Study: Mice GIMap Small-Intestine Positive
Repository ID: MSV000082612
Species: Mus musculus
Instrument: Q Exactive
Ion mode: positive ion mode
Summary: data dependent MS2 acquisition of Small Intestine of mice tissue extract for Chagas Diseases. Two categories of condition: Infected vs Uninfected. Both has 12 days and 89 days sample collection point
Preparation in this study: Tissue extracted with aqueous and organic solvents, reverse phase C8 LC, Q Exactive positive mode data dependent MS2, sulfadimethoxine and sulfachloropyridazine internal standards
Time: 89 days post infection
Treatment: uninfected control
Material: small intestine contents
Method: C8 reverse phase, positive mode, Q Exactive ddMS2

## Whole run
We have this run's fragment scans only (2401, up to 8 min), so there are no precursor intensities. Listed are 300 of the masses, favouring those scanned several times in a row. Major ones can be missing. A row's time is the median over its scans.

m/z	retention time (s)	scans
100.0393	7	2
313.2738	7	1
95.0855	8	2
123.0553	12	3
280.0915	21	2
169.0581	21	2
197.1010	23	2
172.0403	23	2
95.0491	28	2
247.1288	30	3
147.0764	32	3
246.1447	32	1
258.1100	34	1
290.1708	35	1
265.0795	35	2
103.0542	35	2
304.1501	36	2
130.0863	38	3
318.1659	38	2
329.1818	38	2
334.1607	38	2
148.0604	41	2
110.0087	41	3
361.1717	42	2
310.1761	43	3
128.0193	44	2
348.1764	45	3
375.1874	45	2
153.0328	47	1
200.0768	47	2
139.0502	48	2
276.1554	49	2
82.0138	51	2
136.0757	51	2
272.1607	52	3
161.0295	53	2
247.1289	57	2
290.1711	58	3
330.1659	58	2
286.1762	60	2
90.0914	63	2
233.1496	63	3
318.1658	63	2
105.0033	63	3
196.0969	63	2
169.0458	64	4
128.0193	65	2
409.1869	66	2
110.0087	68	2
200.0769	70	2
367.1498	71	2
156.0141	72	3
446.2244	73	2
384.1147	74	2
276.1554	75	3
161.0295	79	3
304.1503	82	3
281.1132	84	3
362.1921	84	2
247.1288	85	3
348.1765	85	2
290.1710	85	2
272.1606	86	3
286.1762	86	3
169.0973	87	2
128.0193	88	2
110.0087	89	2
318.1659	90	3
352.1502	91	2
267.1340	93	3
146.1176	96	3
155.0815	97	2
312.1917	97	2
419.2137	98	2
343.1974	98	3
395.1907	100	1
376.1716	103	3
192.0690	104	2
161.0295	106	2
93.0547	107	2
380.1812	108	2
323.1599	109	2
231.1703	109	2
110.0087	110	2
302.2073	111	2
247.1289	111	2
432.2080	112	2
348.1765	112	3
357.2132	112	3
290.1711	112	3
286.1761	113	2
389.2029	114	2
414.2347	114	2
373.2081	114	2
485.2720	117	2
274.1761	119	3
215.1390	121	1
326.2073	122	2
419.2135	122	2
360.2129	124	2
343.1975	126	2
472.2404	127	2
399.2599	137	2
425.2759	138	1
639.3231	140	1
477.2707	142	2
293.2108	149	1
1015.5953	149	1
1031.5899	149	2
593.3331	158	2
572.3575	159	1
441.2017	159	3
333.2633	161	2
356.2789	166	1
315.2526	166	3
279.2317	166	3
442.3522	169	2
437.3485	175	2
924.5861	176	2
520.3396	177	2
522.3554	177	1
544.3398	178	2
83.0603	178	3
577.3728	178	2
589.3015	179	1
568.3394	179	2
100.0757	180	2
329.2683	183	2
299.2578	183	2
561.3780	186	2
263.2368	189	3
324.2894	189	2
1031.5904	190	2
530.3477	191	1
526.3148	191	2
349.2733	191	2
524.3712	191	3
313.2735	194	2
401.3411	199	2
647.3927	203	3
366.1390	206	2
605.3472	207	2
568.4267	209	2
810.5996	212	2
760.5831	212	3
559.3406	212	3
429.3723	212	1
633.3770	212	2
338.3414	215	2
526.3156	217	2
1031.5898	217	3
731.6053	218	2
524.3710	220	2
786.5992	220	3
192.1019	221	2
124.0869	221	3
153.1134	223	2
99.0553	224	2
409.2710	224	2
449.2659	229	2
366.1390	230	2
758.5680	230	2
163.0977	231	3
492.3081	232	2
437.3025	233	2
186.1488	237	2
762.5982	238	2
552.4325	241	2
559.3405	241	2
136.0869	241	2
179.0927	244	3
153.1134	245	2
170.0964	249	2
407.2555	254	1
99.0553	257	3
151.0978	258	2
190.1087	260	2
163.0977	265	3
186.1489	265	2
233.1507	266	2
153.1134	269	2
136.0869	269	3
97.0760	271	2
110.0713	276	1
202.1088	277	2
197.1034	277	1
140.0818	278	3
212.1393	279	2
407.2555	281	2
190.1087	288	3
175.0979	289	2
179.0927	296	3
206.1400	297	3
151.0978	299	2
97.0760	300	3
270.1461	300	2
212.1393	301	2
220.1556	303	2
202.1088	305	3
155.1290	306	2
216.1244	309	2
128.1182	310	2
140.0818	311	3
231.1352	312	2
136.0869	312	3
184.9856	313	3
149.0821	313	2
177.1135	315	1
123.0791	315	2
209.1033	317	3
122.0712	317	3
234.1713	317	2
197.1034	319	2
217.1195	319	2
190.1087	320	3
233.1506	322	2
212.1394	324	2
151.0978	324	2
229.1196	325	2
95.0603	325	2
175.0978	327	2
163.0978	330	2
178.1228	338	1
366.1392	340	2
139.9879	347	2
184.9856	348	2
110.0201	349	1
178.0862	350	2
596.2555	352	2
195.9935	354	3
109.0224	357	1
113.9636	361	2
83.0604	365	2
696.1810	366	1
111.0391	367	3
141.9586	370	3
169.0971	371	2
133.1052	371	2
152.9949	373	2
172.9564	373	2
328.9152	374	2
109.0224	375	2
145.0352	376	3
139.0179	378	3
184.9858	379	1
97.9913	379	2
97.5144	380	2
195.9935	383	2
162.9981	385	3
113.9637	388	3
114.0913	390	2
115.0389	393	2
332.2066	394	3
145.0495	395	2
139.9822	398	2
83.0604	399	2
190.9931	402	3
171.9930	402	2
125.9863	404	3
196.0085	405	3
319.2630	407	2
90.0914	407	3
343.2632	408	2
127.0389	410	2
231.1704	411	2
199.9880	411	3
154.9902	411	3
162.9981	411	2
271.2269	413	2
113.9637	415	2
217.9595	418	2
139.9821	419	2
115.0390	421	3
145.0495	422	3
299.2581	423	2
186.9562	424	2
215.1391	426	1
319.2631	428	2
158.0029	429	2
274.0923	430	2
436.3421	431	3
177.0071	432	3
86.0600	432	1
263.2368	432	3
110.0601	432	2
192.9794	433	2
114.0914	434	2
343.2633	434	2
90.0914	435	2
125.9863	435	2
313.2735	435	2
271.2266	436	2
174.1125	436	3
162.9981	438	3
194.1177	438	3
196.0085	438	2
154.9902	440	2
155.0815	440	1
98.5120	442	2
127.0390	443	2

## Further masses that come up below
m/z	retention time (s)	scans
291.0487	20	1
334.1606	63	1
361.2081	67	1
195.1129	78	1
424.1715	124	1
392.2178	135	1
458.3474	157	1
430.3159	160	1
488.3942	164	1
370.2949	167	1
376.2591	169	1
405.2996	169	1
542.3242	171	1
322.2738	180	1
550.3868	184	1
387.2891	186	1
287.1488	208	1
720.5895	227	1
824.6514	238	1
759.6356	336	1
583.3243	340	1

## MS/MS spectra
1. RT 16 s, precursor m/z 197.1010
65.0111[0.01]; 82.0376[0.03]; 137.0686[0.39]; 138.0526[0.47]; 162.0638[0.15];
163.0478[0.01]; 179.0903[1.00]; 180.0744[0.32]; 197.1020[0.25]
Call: Neutral formula C6H14N4O2 ([M+Na]+); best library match Arginine, SMILES N=C(N)NCCCC(N)C(=O)O.
Annotated peaks: 137.0686 C5H10N2NaO+; 138.0526 C5H9NNaO2+; 179.0903 C6H12N4NaO+; 180.0744 C6H11N3NaO2+; 197.1020 C6H14N4NaO2+ (precursor)

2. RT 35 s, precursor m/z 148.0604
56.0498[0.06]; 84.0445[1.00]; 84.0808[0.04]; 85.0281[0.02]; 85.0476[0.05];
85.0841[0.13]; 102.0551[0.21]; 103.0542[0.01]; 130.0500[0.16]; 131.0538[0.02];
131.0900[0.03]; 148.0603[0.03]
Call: Putatively glutamic acid (C5H9NO4, [M+H]+): NC(CCC(=O)O)C(=O)O No standard was run, so an isomer is possible.
Annotated peaks: 56.0498 C3H6N+; 84.0445 C4H6NO+; 85.0281 C4H5O2+; 102.0551 C4H8NO2+; 130.0500 C5H8NO3+; 148.0603 C5H10NO4+ (precursor)

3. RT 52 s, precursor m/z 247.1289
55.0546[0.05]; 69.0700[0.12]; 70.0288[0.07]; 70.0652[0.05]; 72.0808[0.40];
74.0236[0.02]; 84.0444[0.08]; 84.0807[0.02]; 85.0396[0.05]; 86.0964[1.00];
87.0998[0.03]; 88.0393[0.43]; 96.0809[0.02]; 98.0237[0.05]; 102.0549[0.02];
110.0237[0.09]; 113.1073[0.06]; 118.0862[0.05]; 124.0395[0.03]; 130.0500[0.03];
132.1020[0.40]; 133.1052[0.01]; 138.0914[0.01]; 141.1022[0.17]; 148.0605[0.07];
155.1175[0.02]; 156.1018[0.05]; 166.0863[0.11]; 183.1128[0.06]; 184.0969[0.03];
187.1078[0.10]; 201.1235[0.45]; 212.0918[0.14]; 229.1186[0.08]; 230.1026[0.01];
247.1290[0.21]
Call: Level 3: C10H18N2O5 | [M+H]+ | aspartylleucine or isomer | CC(C)CC(NC(=O)C(N)CC(=O)O)C(=O)O.
Annotated peaks: 69.0700 C5H9+; 70.0288 C3H4NO+; 70.0652 C4H8N+; 72.0808 C4H10N+; 84.0444 C4H6NO+; 84.0807 C5H10N+; 85.0396 C3H5N2O+; 86.0964 C5H12N+; 88.0393 C3H6NO2+; 98.0237 C4H4NO2+; 110.0237 C5H4NO2+; 113.1073 C6H13N2+; 124.0395 C6H6NO2+; 132.1020 C6H14NO2+; 141.1022 C7H13N2O+; 155.1175 C8H15N2O+; 156.1018 C8H14NO2+; 166.0863 C9H12NO2+; 183.1128 C9H15N2O2+; 184.0969 C9H14NO3+; 187.1078 C8H15N2O3+; 201.1235 C9H17N2O3+; 212.0918 C10H14NO4+; 229.1186 C10H17N2O4+; 247.1290 C10H19N2O5+ (precursor)

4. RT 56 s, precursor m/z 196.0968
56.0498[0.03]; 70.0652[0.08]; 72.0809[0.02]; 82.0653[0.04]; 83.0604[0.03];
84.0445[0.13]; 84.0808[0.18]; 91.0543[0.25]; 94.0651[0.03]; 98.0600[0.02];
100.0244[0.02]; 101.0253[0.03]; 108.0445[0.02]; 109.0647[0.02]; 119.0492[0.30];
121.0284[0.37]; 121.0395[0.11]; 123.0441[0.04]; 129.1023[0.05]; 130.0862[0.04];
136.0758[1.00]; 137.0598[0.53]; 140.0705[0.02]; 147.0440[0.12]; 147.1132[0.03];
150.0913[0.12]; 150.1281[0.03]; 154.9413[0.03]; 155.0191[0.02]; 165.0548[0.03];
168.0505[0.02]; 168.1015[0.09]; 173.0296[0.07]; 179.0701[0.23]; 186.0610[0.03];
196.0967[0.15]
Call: [M+H]+ of C10H13NO3. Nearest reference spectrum Tyrosine methyl ester, c1(O)ccc(CC(N)C(=O)OC)cc1; the fit is partial, so an isomer is as likely.
Annotated peaks: 91.0543 C7H7+; 109.0647 C7H9O+; 119.0492 C8H7O+; 121.0284 C7H5O2+; 136.0758 C8H10NO+; 137.0598 C8H9O2+; 147.0440 C9H7O2+; 179.0701 C10H11O3+; 196.0967 C10H14NO3+ (precursor)

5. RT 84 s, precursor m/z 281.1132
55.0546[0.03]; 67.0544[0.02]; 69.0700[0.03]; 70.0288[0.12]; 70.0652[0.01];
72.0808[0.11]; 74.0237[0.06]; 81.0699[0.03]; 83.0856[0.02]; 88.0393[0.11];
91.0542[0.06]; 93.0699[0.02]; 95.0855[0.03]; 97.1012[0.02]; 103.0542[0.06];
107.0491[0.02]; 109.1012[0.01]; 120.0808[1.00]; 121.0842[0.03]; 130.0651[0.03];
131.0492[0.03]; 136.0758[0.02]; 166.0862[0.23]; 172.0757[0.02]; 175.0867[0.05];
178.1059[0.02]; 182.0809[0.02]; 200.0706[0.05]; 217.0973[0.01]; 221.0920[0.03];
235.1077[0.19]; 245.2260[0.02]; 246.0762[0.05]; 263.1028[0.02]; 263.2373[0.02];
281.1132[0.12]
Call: C13H16N2O5, [M+H]+: Asp-Phe or an isomer (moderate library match). NC(CC(=O)O)C(O)=NC(Cc1ccccc1)C(=O)O.
Annotated peaks: 70.0288 C3H4NO+; 88.0393 C3H6NO2+; 91.0542 C7H7+; 103.0542 C8H7+; 120.0808 C8H10N+; 130.0651 C9H8N+; 131.0492 C9H7O+; 166.0862 C9H12NO2+; 172.0757 C11H10NO+; 175.0867 C10H11N2O+; 200.0706 C12H10NO2+; 217.0973 C12H13N2O2+; 221.0920 C11H13N2O3+; 235.1077 C12H15N2O3+; 246.0762 C13H12NO4+; 281.1132 C13H17N2O5+ (precursor)

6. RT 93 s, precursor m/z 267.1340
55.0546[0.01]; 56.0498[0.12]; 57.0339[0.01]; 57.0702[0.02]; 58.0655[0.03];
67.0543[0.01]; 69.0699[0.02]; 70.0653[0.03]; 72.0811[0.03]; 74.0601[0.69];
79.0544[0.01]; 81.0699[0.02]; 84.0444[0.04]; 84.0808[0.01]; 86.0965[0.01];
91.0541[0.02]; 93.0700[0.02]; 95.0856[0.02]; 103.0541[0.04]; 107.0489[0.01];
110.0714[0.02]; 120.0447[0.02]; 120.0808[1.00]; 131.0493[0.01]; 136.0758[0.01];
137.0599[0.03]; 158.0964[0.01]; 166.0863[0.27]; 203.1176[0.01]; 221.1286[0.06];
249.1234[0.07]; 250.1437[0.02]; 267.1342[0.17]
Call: Level 2: H-Thr-Phe-OH | C13H18N2O4 | [M+H]+ | OC(C)C(N)C(=O)NC(Cc1ccccc1)C(=O)O Regioisomers cannot be ruled out by MS2.
Annotated peaks: 56.0498 C3H6N+; 57.0339 C3H5O+; 58.0655 C3H8N+; 70.0653 C4H8N+; 72.0811 C4H10N+; 74.0601 C3H8NO+; 84.0444 C4H6NO+; 84.0808 C5H10N+; 86.0965 C5H12N+; 91.0541 C7H7+ benzyl/tropylium; 120.0808 C8H10N+ phenylalanine immonium; 131.0493 C9H7O+; 136.0758 C8H10NO+; 137.0599 C8H9O2+; 158.0964 C11H12N+; 166.0863 C9H12NO2+; 203.1176 C12H15N2O+; 221.1286 C12H17N2O2+; 249.1234 C13H17N2O3+; 267.1342 C13H19N2O4+ (precursor)

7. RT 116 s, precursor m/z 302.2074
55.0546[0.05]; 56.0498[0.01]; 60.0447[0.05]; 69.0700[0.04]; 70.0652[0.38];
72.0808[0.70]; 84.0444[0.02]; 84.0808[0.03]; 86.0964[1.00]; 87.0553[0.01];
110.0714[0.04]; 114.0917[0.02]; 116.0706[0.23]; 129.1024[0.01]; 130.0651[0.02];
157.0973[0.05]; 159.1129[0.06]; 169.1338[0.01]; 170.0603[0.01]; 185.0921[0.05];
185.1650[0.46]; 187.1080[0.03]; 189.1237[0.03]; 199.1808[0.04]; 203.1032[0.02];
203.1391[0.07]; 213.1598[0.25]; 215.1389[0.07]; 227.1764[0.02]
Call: [M+H]+ of C14H27N3O4; a weak lead is Ile-Val-Ala, CCC(C)C(N)C(=O)NC(C(=O)NC(C)C(=O)O)C(C)C or something close to it.
Annotated peaks: 55.0546 C4H7+; 60.0447 C2H6NO+; 69.0700 C5H9+; 70.0652 C4H8N+; 72.0808 C4H10N+; 86.0964 C5H12N+; 116.0706 C5H10NO2+; 157.0973 C7H13N2O2+; 159.1129 C7H15N2O2+; 185.0921 C8H13N2O3+; 185.1650 C10H21N2O+; 203.1391 C9H19N2O3+; 213.1598 C11H21N2O2+; 215.1389 C10H19N2O3+
Ranked candidates for C14H27N3O4 [M+H]+: 0.24 Ile-Val-Ala, CCC(C)C(N)C(=O)NC(C(=O)NC(C)C(=O)O)C(C)C; 0.04 Val-Ile-Ala, CCC(C)C(NC(=O)C(N)C(C)C)C(=O)NC(C)C(=O)O; 0.03 Leu-Val-Ala, CC(C)CC(N)C(=O)NC(C(=O)NC(C)C(=O)O)C(C)C; 0.69 other

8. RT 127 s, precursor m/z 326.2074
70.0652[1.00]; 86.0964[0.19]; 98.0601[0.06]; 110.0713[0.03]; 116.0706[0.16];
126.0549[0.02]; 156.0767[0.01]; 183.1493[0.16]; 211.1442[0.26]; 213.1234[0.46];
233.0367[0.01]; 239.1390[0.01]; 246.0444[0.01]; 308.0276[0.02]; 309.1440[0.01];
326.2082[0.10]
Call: [M+H]+ of C16H27N3O4; a weak lead is Ile-Pro-Pro, CCC(C)C(N)C(=O)N1CCCC1C(=O)N1CCCC1C(=O)O or something close to it. Class: Polypeptides.
Annotated peaks: 70.0652 C4H8N+; 86.0964 C5H12N+; 98.0601 C5H8NO+; 116.0706 C5H10NO2+; 183.1493 C10H19N2O+; 211.1442 C11H19N2O2+; 213.1234 C10H17N2O3+; 326.2082 C16H28N3O4+ (precursor)

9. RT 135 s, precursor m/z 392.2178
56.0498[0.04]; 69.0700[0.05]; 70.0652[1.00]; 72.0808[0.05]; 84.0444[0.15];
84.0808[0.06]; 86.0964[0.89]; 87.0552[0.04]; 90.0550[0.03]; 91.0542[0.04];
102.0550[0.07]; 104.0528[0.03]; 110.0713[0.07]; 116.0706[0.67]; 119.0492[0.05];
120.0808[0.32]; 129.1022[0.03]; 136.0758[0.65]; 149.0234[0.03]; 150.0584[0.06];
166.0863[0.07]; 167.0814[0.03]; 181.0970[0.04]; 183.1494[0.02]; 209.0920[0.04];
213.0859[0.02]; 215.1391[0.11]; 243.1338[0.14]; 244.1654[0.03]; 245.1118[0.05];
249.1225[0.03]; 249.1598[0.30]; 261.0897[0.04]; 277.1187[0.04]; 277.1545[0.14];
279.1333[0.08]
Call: [M+H]+ of C20H29N3O5; a weak lead is Ile-Tyr-Pro, CCC(C)C(N)C(=O)NC(Cc1ccc(O)cc1)C(=O)N1CCCC1C(=O)O or something close to it.
Annotated peaks: 69.0700 C5H9+; 70.0652 C4H8N+; 72.0808 C4H10N+; 84.0444 C4H6NO+; 84.0808 C5H10N+; 86.0964 C5H12N+; 91.0542 C7H7+; 102.0550 C4H8NO2+; 110.0713 C5H8N3+; 116.0706 C5H10NO2+; 119.0492 C8H7O+; 120.0808 C8H10N+; 136.0758 C8H10NO+; 166.0863 C9H12NO2+; 181.0970 C9H13N2O2+; 209.0920 C10H13N2O3+; 215.1391 C10H19N2O3+; 243.1338 C11H19N2O4+; 249.1598 C14H21N2O2+; 277.1187 C14H17N2O4+; 277.1545 C15H21N2O3+; 279.1333 C14H19N2O4+
Ranked candidates for C20H29N3O5 [M+H]+: 0.11 Ile-Tyr-Pro, CCC(C)C(N)C(=O)NC(Cc1ccc(O)cc1)C(=O)N1CCCC1C(=O)O; 0.09 Leu-Tyr-Pro, CC(C)CC(N)C(=O)NC(Cc1ccc(O)cc1)C(=O)N1CCCC1C(=O)O; 0.80 other

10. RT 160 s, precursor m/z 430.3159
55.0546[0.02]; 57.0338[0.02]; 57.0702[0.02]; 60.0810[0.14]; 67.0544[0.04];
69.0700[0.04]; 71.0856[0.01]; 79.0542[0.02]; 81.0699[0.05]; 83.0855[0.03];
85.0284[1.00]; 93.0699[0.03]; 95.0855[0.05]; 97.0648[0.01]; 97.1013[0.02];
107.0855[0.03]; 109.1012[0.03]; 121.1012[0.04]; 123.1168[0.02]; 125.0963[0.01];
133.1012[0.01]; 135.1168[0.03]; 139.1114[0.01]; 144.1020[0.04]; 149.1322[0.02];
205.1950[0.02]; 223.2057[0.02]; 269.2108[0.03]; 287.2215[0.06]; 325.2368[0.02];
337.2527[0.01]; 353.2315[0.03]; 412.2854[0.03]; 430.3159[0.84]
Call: acylcarnitine; CAR 16:1;O2; C23H43NO6; [M+H]+. Only the carbons, unsaturation and extra oxygens of the chain are known.
Annotated peaks: 60.0810 C3H10N+; 67.0544 C5H7+; 69.0700 C5H9+; 81.0699 C6H9+; 85.0284 C4H5O2+; 95.0855 C7H11+; 287.2215 C16H31O4+; 430.3159 C23H44NO6+ (precursor)

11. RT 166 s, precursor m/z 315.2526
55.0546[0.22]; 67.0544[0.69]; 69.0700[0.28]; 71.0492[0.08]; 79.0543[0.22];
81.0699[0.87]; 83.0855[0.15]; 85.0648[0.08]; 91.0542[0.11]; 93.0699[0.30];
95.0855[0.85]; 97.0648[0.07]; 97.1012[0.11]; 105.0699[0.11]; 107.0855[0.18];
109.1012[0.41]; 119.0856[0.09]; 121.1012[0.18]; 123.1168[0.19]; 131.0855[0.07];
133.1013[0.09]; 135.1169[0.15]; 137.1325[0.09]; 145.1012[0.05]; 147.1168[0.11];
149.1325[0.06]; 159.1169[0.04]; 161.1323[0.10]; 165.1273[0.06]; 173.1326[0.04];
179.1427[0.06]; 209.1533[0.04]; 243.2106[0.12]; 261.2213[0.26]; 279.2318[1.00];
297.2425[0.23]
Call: Tentatively the lipid FA 18:1;O2 (C18H34O4, [M+H]+).
Annotated peaks: 55.0546 C4H7+; 67.0544 C5H7+; 69.0700 C5H9+; 71.0492 C4H7O+; 79.0543 C6H7+; 81.0699 C6H9+; 83.0855 C6H11+; 85.0648 C5H9O+; 91.0542 C7H7+; 93.0699 C7H9+; 95.0855 C7H11+; 97.0648 C6H9O+; 97.1012 C7H13+; 105.0699 C8H9+; 107.0855 C8H11+; 109.1012 C8H13+; 119.0856 C9H11+; 121.1012 C9H13+; 123.1168 C9H15+; 131.0855 C10H11+; 133.1013 C10H13+; 135.1169 C10H15+; 137.1325 C10H17+; 145.1012 C11H13+; 147.1168 C11H15+; 149.1325 C11H17+; 161.1323 C12H17+; 165.1273 C11H17O+; 173.1326 C13H17+; 243.2106 C18H27+; 261.2213 C18H29O+; 279.2318 C18H31O2+; 297.2425 C18H33O3+

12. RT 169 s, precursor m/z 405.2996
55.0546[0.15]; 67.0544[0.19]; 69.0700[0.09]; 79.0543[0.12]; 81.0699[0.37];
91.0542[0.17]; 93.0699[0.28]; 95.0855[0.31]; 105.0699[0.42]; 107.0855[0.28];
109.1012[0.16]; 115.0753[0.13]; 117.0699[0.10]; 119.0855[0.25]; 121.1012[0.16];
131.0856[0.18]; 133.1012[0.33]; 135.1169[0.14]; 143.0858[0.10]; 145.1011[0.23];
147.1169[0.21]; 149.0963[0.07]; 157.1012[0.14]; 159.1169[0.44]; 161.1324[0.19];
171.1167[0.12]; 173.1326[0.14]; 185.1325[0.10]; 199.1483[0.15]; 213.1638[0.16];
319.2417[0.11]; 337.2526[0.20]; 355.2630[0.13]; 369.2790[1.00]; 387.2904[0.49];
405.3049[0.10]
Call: [M+H]+ of C25H40O4; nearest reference COC(=O)CCC(C)C1CCC2C3CC(=O)C4CC(O)CCC4(C)C3CCC12C, or a close isomer.
Annotated peaks: 81.0699 C6H9+; 91.0542 C7H7+; 93.0699 C7H9+; 95.0855 C7H11+; 105.0699 C8H9+; 107.0855 C8H11+; 109.1012 C8H13+; 115.0753 C6H11O2+; 119.0855 C9H11+; 121.1012 C9H13+; 131.0856 C10H11+; 133.1012 C10H13+; 135.1169 C10H15+; 143.0858 C11H11+; 145.1011 C11H13+; 147.1169 C11H15+; 157.1012 C12H13+; 159.1169 C12H15+; 161.1324 C12H17+; 171.1167 C13H15+; 173.1326 C13H17+; 185.1325 C14H17+; 199.1483 C15H19+; 213.1638 C16H21+; 319.2417 C24H31+; 337.2526 C24H33O+; 355.2630 C24H35O2+; 369.2790 C25H37O2+; 387.2904 C25H39O3+

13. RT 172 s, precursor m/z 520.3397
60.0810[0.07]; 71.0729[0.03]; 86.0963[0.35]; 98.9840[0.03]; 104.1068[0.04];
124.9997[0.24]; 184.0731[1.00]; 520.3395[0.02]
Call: lysophosphatidylcholine; LPC 18:2; C26H50NO7P; [M+H]+. The chain is known only by its carbons and double bonds.
Annotated peaks: 60.0810 C3H10N+; 86.0963 C5H12N+; 124.9997 C2H6O4P+; 184.0731 C5H15NO4P+; 520.3395 C26H51NO7P+ (precursor)

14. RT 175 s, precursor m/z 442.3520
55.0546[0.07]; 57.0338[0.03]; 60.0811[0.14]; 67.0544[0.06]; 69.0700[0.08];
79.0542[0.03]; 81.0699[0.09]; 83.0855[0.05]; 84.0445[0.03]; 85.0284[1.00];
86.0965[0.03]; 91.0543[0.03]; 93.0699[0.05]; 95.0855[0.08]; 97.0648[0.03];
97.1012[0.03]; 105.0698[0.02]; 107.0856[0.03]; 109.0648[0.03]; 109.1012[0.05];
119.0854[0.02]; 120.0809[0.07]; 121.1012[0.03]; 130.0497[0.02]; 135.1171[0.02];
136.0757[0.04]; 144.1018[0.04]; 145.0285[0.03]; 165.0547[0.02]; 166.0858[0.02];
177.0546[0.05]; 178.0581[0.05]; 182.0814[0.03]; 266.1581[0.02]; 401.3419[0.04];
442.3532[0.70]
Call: Lipid: CAR 18:1;O (C25H47NO5, [M+H]+).
Annotated peaks: 55.0546 C4H7+; 60.0811 C3H10N+; 67.0544 C5H7+; 69.0700 C5H9+; 81.0699 C6H9+; 83.0855 C6H11+; 85.0284 C4H5O2+; 93.0699 C7H9+; 95.0855 C7H11+; 109.1012 C8H13+; 120.0809 C8H10N+; 144.1018 C7H14NO2+; 177.0546 C10H9O3+; 442.3532 C25H48NO5+ (precursor)

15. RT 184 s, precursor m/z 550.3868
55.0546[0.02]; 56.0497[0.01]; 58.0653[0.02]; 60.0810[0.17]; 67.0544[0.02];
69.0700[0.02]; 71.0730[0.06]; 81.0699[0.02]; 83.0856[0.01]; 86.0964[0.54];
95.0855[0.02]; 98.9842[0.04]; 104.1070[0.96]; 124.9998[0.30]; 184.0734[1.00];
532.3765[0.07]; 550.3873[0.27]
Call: Level 3: LPC 20:1 | C28H56NO7P | [M+H]+.
Annotated peaks: 60.0810 C3H10N+; 86.0964 C5H12N+; 98.9842 H4O4P+; 104.1070 C5H14NO+; 124.9998 C2H6O4P+; 184.0734 C5H15NO4P+; 532.3765 C28H55NO6P+; 550.3873 C28H57NO7P+ (precursor)

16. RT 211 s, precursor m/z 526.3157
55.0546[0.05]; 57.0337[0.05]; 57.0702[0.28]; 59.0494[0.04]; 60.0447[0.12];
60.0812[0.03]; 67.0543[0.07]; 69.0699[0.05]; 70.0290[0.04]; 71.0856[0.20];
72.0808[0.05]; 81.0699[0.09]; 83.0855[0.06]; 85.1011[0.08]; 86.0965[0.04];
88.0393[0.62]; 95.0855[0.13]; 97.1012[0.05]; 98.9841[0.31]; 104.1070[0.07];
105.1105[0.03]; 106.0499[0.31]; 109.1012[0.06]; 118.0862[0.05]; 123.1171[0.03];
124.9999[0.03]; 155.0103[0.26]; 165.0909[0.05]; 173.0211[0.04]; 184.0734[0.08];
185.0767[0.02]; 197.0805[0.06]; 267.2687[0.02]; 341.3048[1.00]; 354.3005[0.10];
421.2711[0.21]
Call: Tentatively the lipid LPS 18:0 (C24H48NO9P, [M+H]+).
Annotated peaks: 55.0546 C4H7+; 57.0337 C3H5O+; 57.0702 C4H9+; 59.0494 C3H7O+; 60.0447 C2H6NO+; 67.0543 C5H7+; 69.0699 C5H9+; 70.0290 C3H4NO+; 71.0856 C5H11+; 72.0808 C4H10N+; 81.0699 C6H9+; 83.0855 C6H11+; 85.1011 C6H13+; 86.0965 C5H12N+; 88.0393 C3H6NO2+; 95.0855 C7H11+; 97.1012 C7H13+; 98.9841 H4O4P+; 104.1070 C5H14NO+; 106.0499 C3H8NO3+; 109.1012 C8H13+; 118.0862 C5H12NO2+; 155.0103 C3H8O5P+; 165.0909 C10H13O2+; 173.0211 C3H10O6P+; 184.0734 C5H15NO4P+; 197.0805 C10H13O4+; 341.3048 C21H41O3+; 354.3005 C21H40NO3+; 421.2711 C21H42O6P+

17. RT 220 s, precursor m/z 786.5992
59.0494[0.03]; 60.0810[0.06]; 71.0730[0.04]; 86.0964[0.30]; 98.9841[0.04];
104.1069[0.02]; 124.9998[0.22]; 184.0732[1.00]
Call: phosphatidylcholine; PC 36:2; C44H84NO8P; [M+H]+.
Annotated peaks: 60.0810 C3H10N+; 86.0964 C5H12N+; 98.9841 H4O4P+; 124.9998 C2H6O4P+; 184.0732 C5H15NO4P+

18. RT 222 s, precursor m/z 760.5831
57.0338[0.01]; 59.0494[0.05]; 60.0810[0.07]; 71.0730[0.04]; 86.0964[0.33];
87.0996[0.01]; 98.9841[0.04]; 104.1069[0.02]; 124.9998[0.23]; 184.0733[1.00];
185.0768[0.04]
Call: PC 34:1, C42H82NO8P, [M+H]+; phosphatidylcholine by its class-specific fragments. Sum composition; the individual chains are not resolved.
Annotated peaks: 59.0494 C3H7O+; 60.0810 C3H10N+; 86.0964 C5H12N+; 124.9998 C2H6O4P+; 184.0733 C5H15NO4P+

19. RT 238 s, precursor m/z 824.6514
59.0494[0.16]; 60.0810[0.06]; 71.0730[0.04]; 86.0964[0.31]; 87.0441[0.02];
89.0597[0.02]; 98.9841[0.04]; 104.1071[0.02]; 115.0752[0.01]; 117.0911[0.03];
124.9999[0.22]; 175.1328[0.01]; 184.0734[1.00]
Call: Level 3: PC O-40:4 | C48H90NO7P | [M+H]+. Sum composition; the individual chains are not resolved.
Annotated peaks: 59.0494 C3H7O+; 60.0810 C3H10N+; 86.0964 C5H12N+; 124.9999 C2H6O4P+; 184.0734 C5H15NO4P+

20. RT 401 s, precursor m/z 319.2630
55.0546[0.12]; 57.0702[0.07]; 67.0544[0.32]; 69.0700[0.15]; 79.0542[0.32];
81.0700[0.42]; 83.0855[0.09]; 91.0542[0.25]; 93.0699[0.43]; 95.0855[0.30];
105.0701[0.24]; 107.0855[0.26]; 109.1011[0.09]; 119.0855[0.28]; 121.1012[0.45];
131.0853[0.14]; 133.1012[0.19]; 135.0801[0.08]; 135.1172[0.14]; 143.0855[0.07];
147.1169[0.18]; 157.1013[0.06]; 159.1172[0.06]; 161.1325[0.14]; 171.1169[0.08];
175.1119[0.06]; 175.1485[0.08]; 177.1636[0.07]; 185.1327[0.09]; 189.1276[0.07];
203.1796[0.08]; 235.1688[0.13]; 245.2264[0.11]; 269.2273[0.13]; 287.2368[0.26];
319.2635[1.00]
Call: Tentatively the lipid FA 20:3;O methyl ester (C21H36O3, [M+H-H2O]+).
Annotated peaks: 55.0546 C4H7+; 57.0702 C4H9+; 67.0544 C5H7+; 69.0700 C5H9+; 79.0542 C6H7+; 81.0700 C6H9+; 83.0855 C6H11+; 91.0542 C7H7+; 93.0699 C7H9+; 95.0855 C7H11+; 105.0701 C8H9+; 107.0855 C8H11+; 109.1011 C8H13+; 119.0855 C9H11+; 121.1012 C9H13+; 131.0853 C10H11+; 133.1012 C10H13+; 135.0801 C9H11O+; 135.1172 C10H15+; 143.0855 C11H11+; 147.1169 C11H15+; 157.1013 C12H13+; 159.1172 C12H15+; 161.1325 C12H17+; 171.1169 C13H15+; 175.1119 C12H15O+; 175.1485 C13H19+; 177.1636 C13H21+; 189.1276 C13H17O+; 203.1796 C15H23+; 235.1688 C15H23O2+; 245.2264 C18H29+; 269.2273 C20H29+; 287.2368 C20H31O+; 319.2635 C21H35O2+ (precursor)

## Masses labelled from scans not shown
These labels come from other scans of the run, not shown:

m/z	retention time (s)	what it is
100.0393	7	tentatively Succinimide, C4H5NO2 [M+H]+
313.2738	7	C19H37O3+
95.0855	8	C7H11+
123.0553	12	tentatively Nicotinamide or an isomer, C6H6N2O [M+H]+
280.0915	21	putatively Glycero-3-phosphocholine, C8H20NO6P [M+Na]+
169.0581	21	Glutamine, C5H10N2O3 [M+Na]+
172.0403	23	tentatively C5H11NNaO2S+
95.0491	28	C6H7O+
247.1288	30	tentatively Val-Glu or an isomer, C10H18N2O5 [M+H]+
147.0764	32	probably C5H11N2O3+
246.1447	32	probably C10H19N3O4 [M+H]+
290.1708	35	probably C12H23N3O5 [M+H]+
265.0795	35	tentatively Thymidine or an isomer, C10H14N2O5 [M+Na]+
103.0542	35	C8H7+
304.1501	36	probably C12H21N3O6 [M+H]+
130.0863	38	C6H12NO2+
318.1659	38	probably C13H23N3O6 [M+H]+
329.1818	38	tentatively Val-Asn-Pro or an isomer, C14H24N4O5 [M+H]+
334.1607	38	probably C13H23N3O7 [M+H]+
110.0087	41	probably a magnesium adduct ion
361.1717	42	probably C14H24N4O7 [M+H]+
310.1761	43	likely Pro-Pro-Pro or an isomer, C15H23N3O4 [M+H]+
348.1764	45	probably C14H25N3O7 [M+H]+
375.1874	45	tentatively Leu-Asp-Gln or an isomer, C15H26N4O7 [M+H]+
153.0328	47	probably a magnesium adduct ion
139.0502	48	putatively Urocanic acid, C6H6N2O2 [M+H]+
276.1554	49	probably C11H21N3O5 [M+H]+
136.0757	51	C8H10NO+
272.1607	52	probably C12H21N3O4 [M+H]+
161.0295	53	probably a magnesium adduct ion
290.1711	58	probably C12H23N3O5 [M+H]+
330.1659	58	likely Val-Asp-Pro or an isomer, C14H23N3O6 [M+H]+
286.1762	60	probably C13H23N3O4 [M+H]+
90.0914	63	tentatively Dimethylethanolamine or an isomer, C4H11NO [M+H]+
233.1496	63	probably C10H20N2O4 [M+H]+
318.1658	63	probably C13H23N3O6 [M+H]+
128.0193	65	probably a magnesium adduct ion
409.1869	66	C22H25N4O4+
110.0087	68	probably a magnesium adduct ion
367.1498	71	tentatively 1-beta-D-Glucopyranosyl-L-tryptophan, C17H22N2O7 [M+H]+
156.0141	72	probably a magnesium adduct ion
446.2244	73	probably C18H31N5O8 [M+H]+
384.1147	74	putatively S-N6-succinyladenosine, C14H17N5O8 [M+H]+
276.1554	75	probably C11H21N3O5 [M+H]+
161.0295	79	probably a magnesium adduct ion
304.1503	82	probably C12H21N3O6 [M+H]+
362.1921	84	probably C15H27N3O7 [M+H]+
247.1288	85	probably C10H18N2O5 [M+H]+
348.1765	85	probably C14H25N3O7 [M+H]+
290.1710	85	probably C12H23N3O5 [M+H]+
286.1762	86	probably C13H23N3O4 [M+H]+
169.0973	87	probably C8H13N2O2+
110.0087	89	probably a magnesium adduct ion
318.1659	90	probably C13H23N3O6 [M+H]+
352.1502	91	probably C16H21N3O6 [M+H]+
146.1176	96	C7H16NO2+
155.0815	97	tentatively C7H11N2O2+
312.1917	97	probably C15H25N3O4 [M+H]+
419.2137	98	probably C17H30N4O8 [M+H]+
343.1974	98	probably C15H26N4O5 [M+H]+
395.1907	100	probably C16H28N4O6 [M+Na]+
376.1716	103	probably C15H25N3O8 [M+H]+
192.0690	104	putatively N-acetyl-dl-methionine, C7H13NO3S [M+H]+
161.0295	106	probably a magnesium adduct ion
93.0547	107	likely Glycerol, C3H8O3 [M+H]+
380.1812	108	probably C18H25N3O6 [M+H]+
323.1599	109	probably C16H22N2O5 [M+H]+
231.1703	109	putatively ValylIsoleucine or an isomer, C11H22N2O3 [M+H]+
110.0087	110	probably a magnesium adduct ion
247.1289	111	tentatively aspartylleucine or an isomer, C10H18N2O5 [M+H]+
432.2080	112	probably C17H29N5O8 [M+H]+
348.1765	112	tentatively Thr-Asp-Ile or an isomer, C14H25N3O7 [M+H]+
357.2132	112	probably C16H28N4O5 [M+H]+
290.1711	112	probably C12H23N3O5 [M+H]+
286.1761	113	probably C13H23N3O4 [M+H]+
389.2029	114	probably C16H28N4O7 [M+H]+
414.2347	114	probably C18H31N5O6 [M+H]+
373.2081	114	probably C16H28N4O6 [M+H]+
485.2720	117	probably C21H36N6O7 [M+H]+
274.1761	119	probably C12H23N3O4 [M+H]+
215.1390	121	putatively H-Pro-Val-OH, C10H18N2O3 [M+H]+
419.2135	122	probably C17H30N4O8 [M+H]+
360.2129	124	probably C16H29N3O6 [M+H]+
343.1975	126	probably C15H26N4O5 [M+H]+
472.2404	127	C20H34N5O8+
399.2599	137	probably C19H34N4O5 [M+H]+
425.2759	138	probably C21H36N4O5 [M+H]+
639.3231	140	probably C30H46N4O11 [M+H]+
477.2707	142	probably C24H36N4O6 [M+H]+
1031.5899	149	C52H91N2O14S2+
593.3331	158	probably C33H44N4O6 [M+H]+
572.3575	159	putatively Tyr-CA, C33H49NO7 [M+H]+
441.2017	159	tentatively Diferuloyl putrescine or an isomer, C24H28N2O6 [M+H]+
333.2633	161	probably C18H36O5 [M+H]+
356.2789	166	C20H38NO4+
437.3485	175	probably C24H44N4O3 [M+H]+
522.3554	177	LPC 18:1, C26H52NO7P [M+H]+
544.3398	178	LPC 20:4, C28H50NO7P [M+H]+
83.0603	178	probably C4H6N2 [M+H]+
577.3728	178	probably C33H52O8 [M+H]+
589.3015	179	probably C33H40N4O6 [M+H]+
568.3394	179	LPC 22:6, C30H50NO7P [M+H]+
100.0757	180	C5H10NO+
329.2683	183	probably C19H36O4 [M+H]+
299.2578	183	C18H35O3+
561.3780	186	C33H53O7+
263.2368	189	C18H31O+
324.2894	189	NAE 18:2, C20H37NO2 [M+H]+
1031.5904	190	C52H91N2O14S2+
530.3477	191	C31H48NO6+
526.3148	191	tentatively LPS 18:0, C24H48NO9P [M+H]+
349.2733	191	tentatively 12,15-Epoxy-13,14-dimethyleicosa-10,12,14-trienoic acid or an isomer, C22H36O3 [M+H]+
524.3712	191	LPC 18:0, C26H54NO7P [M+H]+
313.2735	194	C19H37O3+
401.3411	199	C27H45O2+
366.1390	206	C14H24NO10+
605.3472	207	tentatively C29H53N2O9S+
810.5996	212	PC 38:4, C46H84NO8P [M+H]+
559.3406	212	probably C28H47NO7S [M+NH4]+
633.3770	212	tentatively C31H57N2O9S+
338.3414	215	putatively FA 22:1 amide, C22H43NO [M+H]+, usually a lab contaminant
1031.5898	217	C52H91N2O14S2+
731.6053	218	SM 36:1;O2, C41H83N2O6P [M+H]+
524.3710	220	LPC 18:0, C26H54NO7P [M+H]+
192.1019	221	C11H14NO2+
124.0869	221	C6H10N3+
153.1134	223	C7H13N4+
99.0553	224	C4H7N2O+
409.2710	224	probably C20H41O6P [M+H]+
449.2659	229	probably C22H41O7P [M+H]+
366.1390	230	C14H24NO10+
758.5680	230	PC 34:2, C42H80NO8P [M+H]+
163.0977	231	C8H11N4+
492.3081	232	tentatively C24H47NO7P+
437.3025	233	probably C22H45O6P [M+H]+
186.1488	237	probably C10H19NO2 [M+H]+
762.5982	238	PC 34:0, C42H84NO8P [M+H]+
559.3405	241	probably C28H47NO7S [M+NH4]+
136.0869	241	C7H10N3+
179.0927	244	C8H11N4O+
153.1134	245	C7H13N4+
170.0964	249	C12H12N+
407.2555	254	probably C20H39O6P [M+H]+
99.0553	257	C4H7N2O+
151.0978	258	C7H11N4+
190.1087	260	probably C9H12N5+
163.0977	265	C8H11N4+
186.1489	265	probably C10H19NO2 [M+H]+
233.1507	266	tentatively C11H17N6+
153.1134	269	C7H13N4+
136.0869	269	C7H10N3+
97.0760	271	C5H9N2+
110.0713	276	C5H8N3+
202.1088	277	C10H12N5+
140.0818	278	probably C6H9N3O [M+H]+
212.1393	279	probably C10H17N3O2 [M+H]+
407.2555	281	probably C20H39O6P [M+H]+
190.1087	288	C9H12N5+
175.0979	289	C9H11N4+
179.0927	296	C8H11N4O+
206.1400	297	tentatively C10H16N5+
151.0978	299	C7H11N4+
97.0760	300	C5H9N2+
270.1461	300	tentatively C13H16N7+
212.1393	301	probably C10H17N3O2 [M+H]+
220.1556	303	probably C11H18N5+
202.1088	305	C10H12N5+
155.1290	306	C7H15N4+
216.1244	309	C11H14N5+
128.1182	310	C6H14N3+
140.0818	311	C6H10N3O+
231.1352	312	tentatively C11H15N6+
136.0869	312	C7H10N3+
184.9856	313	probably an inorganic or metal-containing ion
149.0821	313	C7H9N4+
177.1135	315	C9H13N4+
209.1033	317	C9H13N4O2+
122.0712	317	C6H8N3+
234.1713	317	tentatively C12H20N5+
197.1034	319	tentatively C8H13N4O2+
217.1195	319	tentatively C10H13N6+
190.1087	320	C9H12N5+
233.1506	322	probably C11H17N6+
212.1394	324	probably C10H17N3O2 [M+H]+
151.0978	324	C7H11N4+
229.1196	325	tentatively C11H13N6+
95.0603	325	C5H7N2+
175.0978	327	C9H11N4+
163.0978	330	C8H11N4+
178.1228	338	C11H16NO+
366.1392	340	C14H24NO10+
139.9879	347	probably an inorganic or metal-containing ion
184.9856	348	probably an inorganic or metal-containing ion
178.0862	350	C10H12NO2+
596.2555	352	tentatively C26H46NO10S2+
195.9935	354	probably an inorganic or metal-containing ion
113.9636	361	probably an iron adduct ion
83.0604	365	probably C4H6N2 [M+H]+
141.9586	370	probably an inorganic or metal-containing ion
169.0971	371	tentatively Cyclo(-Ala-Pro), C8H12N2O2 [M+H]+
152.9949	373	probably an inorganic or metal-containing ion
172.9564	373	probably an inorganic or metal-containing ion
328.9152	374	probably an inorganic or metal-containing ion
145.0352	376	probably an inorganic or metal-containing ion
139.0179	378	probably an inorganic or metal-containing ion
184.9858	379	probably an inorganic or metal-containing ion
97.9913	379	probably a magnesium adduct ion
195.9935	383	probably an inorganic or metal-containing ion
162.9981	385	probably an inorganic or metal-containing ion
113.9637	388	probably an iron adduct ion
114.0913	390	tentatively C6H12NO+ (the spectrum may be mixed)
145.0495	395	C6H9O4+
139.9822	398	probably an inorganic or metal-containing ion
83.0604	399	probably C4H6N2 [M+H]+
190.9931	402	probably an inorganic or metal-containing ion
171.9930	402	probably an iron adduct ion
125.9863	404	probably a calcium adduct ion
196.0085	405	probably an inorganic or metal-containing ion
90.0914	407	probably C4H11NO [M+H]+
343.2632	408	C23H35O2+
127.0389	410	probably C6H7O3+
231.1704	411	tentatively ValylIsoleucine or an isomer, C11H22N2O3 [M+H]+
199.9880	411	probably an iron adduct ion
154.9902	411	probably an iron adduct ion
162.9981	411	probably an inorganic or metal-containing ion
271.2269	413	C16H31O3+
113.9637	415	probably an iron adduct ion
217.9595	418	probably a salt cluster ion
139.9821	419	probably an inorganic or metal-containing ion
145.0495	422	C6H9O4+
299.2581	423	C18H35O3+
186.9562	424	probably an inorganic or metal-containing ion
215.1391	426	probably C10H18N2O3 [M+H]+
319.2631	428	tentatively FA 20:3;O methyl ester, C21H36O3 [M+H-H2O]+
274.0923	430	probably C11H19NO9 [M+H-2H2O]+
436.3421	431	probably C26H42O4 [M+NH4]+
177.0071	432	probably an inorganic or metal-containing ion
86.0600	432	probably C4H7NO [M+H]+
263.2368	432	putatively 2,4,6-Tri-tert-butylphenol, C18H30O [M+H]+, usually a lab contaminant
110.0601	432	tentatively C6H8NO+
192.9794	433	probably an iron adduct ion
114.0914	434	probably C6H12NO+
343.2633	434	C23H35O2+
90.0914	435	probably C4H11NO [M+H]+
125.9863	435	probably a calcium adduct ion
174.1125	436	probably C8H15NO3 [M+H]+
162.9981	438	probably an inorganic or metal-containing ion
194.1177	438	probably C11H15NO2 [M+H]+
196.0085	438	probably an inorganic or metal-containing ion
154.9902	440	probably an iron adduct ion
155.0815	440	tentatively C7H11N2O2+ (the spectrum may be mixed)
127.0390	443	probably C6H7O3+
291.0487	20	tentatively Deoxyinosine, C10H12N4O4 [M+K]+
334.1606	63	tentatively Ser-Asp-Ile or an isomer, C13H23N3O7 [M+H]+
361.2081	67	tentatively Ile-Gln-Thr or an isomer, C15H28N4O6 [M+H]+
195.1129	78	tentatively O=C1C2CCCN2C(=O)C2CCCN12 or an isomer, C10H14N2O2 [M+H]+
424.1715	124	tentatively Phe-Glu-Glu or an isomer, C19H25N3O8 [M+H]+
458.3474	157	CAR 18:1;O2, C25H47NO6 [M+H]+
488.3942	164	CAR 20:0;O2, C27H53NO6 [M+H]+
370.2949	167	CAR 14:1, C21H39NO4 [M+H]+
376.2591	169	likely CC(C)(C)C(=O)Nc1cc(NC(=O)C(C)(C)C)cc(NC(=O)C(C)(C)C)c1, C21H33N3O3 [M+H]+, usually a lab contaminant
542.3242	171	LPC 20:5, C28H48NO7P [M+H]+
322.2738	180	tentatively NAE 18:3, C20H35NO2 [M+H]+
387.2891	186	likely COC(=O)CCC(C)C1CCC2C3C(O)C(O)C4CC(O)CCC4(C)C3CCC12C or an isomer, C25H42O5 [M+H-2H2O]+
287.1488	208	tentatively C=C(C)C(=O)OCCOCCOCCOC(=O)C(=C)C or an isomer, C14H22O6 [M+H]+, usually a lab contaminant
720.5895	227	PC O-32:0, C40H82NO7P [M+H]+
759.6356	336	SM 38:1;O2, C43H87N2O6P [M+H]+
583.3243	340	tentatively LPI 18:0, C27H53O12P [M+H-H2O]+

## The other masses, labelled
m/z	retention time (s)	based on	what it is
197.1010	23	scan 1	putatively Arginine, C6H14N4O2 [M+Na]+
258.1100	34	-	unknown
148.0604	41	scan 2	putatively glutamic acid, C5H9NO4 [M+H]+
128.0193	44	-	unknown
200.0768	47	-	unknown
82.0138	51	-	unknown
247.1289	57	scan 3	tentatively aspartylleucine or an isomer, C10H18N2O5 [M+H]+
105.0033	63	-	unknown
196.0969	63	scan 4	tentatively Tyrosine methyl ester or an isomer, C10H13NO3 [M+H]+
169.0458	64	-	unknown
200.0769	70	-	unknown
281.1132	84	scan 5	tentatively Asp-Phe or an isomer, C13H16N2O5 [M+H]+
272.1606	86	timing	probably [M+H-H2O]+ of the molecule that gives 290.1710 (C12H23N3O5)
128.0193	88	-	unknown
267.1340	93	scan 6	putatively H-Thr-Phe-OH, C13H18N2O4 [M+H]+
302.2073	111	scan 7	tentatively Ile-Val-Ala or an isomer, C14H27N3O4 [M+H]+
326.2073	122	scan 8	tentatively Ile-Pro-Pro or an isomer, C16H27N3O4 [M+H]+
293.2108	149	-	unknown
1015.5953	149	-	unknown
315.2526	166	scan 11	tentatively FA 18:1;O2, C18H34O4 [M+H]+
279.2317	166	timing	probably [M+H-2H2O]+ of the molecule that gives 315.2526 (tentatively FA 18:1;O2)
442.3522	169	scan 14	CAR 18:1;O, C25H47NO5 [M+H]+
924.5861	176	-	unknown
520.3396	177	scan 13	LPC 18:2, C26H50NO7P [M+H]+
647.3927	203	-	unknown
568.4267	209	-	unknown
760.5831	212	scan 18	PC 34:1, C42H82NO8P [M+H]+
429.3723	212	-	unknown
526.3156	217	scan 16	tentatively LPS 18:0, C24H48NO9P [M+H]+
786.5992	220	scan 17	PC 36:2, C44H84NO8P [M+H]+
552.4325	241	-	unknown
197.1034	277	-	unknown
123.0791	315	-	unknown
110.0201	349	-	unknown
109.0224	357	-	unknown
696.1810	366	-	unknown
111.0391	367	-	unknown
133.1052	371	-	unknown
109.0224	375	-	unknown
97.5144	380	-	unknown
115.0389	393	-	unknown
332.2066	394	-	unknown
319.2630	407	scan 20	tentatively FA 20:3;O methyl ester, C21H36O3 [M+H-H2O]+
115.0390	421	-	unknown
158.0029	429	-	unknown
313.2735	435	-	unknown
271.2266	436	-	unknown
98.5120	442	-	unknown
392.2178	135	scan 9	tentatively Ile-Tyr-Pro or an isomer, C20H29N3O5 [M+H]+
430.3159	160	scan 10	CAR 16:1;O2, C23H43NO6 [M+H]+
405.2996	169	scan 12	tentatively COC(=O)CCC(C)C1CCC2C3CC(=O)C4CC(O)CCC4(C)C3CCC12C or an isomer, C25H40O4 [M+H]+
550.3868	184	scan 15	LPC 20:1, C28H56NO7P [M+H]+
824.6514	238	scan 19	PC O-40:4, C48H90NO7P [M+H]+

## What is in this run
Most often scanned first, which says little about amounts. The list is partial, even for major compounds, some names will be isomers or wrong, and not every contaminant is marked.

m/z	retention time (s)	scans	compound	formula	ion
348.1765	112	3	tentatively Thr-Asp-Ile or an isomer	C14H25N3O7	[M+H]+
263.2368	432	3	putatively 2,4,6-Tri-tert-butylphenol, usually a lab contaminant	C18H30O	[M+H]+
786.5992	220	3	PC 36:2	C44H84NO8P	[M+H]+
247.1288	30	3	tentatively Val-Glu or an isomer	C10H18N2O5	[M+H]+
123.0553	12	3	tentatively Nicotinamide or an isomer	C6H6N2O	[M+H]+
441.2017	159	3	tentatively Diferuloyl putrescine or an isomer	C24H28N2O6	[M+H]+
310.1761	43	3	likely Pro-Pro-Pro or an isomer	C15H23N3O4	[M+H]+
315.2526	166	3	tentatively FA 18:1;O2	C18H34O4	[M+H]+
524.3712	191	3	LPC 18:0	C26H54NO7P	[M+H]+
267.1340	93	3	putatively H-Thr-Phe-OH	C13H18N2O4	[M+H]+
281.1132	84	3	tentatively Asp-Phe or an isomer	C13H16N2O5	[M+H]+
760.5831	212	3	PC 34:1	C42H82NO8P	[M+H]+
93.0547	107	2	likely Glycerol	C3H8O3	[M+H]+
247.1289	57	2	tentatively aspartylleucine or an isomer	C10H18N2O5	[M+H]+
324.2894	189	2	NAE 18:2	C20H37NO2	[M+H]+
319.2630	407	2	tentatively FA 20:3;O methyl ester	C21H36O3	[M+H-H2O]+
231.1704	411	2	tentatively ValylIsoleucine or an isomer	C11H22N2O3	[M+H]+
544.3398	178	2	LPC 20:4	C28H50NO7P	[M+H]+
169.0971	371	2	tentatively Cyclo(-Ala-Pro)	C8H12N2O2	[M+H]+
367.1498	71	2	tentatively 1-beta-D-Glucopyranosyl-L-tryptophan	C17H22N2O7	[M+H]+
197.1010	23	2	putatively Arginine	C6H14N4O2	[M+Na]+
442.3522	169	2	CAR 18:1;O	C25H47NO5	[M+H]+
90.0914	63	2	tentatively Dimethylethanolamine or an isomer	C4H11NO	[M+H]+
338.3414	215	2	putatively FA 22:1 amide, usually a lab contaminant	C22H43NO	[M+H]+
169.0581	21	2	Glutamine	C5H10N2O3	[M+Na]+
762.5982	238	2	PC 34:0	C42H84NO8P	[M+H]+
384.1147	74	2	putatively S-N6-succinyladenosine	C14H17N5O8	[M+H]+
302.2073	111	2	tentatively Ile-Val-Ala or an isomer	C14H27N3O4	[M+H]+
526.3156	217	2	tentatively LPS 18:0	C24H48NO9P	[M+H]+
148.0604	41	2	putatively glutamic acid	C5H9NO4	[M+H]+
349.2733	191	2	tentatively 12,15-Epoxy-13,14-dimethyleicosa-10,12,14-trienoic acid or an isomer	C22H36O3	[M+H]+
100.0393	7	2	tentatively Succinimide	C4H5NO2	[M+H]+
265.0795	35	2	tentatively Thymidine or an isomer	C10H14N2O5	[M+Na]+
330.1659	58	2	likely Val-Asp-Pro or an isomer	C14H23N3O6	[M+H]+
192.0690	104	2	putatively N-acetyl-dl-methionine	C7H13NO3S	[M+H]+
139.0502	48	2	putatively Urocanic acid	C6H6N2O2	[M+H]+
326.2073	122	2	tentatively Ile-Pro-Pro or an isomer	C16H27N3O4	[M+H]+
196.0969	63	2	tentatively Tyrosine methyl ester or an isomer	C10H13NO3	[M+H]+
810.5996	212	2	PC 38:4	C46H84NO8P	[M+H]+
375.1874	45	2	tentatively Leu-Asp-Gln or an isomer	C15H26N4O7	[M+H]+
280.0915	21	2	putatively Glycero-3-phosphocholine	C8H20NO6P	[M+Na]+
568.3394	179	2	LPC 22:6	C30H50NO7P	[M+H]+
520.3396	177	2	LPC 18:2	C26H50NO7P	[M+H]+
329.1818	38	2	tentatively Val-Asn-Pro or an isomer	C14H24N4O5	[M+H]+
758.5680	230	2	PC 34:2	C42H80NO8P	[M+H]+
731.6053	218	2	SM 36:1;O2	C41H83N2O6P	[M+H]+
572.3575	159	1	putatively Tyr-CA	C33H49NO7	[M+H]+
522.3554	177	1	LPC 18:1	C26H52NO7P	[M+H]+
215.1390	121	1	putatively H-Pro-Val-OH	C10H18N2O3	[M+H]+
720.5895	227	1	PC O-32:0	C40H82NO7P	[M+H]+
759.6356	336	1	SM 38:1;O2	C43H87N2O6P	[M+H]+
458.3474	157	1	CAR 18:1;O2	C25H47NO6	[M+H]+
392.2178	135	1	tentatively Ile-Tyr-Pro or an isomer	C20H29N3O5	[M+H]+
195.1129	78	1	tentatively O=C1C2CCCN2C(=O)C2CCCN12 or an isomer	C10H14N2O2	[M+H]+
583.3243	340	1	tentatively LPI 18:0	C27H53O12P	[M+H-H2O]+
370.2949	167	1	CAR 14:1	C21H39NO4	[M+H]+
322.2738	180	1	tentatively NAE 18:3	C20H35NO2	[M+H]+
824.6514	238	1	PC O-40:4	C48H90NO7P	[M+H]+
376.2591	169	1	likely CC(C)(C)C(=O)Nc1cc(NC(=O)C(C)(C)C)cc(NC(=O)C(C)(C)C)c1, usually a lab contaminant	C21H33N3O3	[M+H]+
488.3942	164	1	CAR 20:0;O2	C27H53NO6	[M+H]+
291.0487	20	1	tentatively Deoxyinosine	C10H12N4O4	[M+K]+
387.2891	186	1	likely COC(=O)CCC(C)C1CCC2C3C(O)C(O)C4CC(O)CCC4(C)C3CCC12C or an isomer	C25H42O5	[M+H-2H2O]+
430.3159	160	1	CAR 16:1;O2	C23H43NO6	[M+H]+
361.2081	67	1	tentatively Ile-Gln-Thr or an isomer	C15H28N4O6	[M+H]+
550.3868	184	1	LPC 20:1	C28H56NO7P	[M+H]+
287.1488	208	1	tentatively C=C(C)C(=O)OCCOCCOCCOC(=O)C(=C)C or an isomer, usually a lab contaminant	C14H22O6	[M+H]+
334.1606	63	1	tentatively Ser-Asp-Ile or an isomer	C13H23N3O7	[M+H]+
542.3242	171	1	LPC 20:5	C28H48NO7P	[M+H]+
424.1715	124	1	tentatively Phe-Glu-Glu or an isomer	C19H25N3O8	[M+H]+
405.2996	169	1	tentatively COC(=O)CCC(C)C1CCC2C3CC(=O)C4CC(O)CCC4(C)C3CCC12C or an isomer	C25H40O4	[M+H]+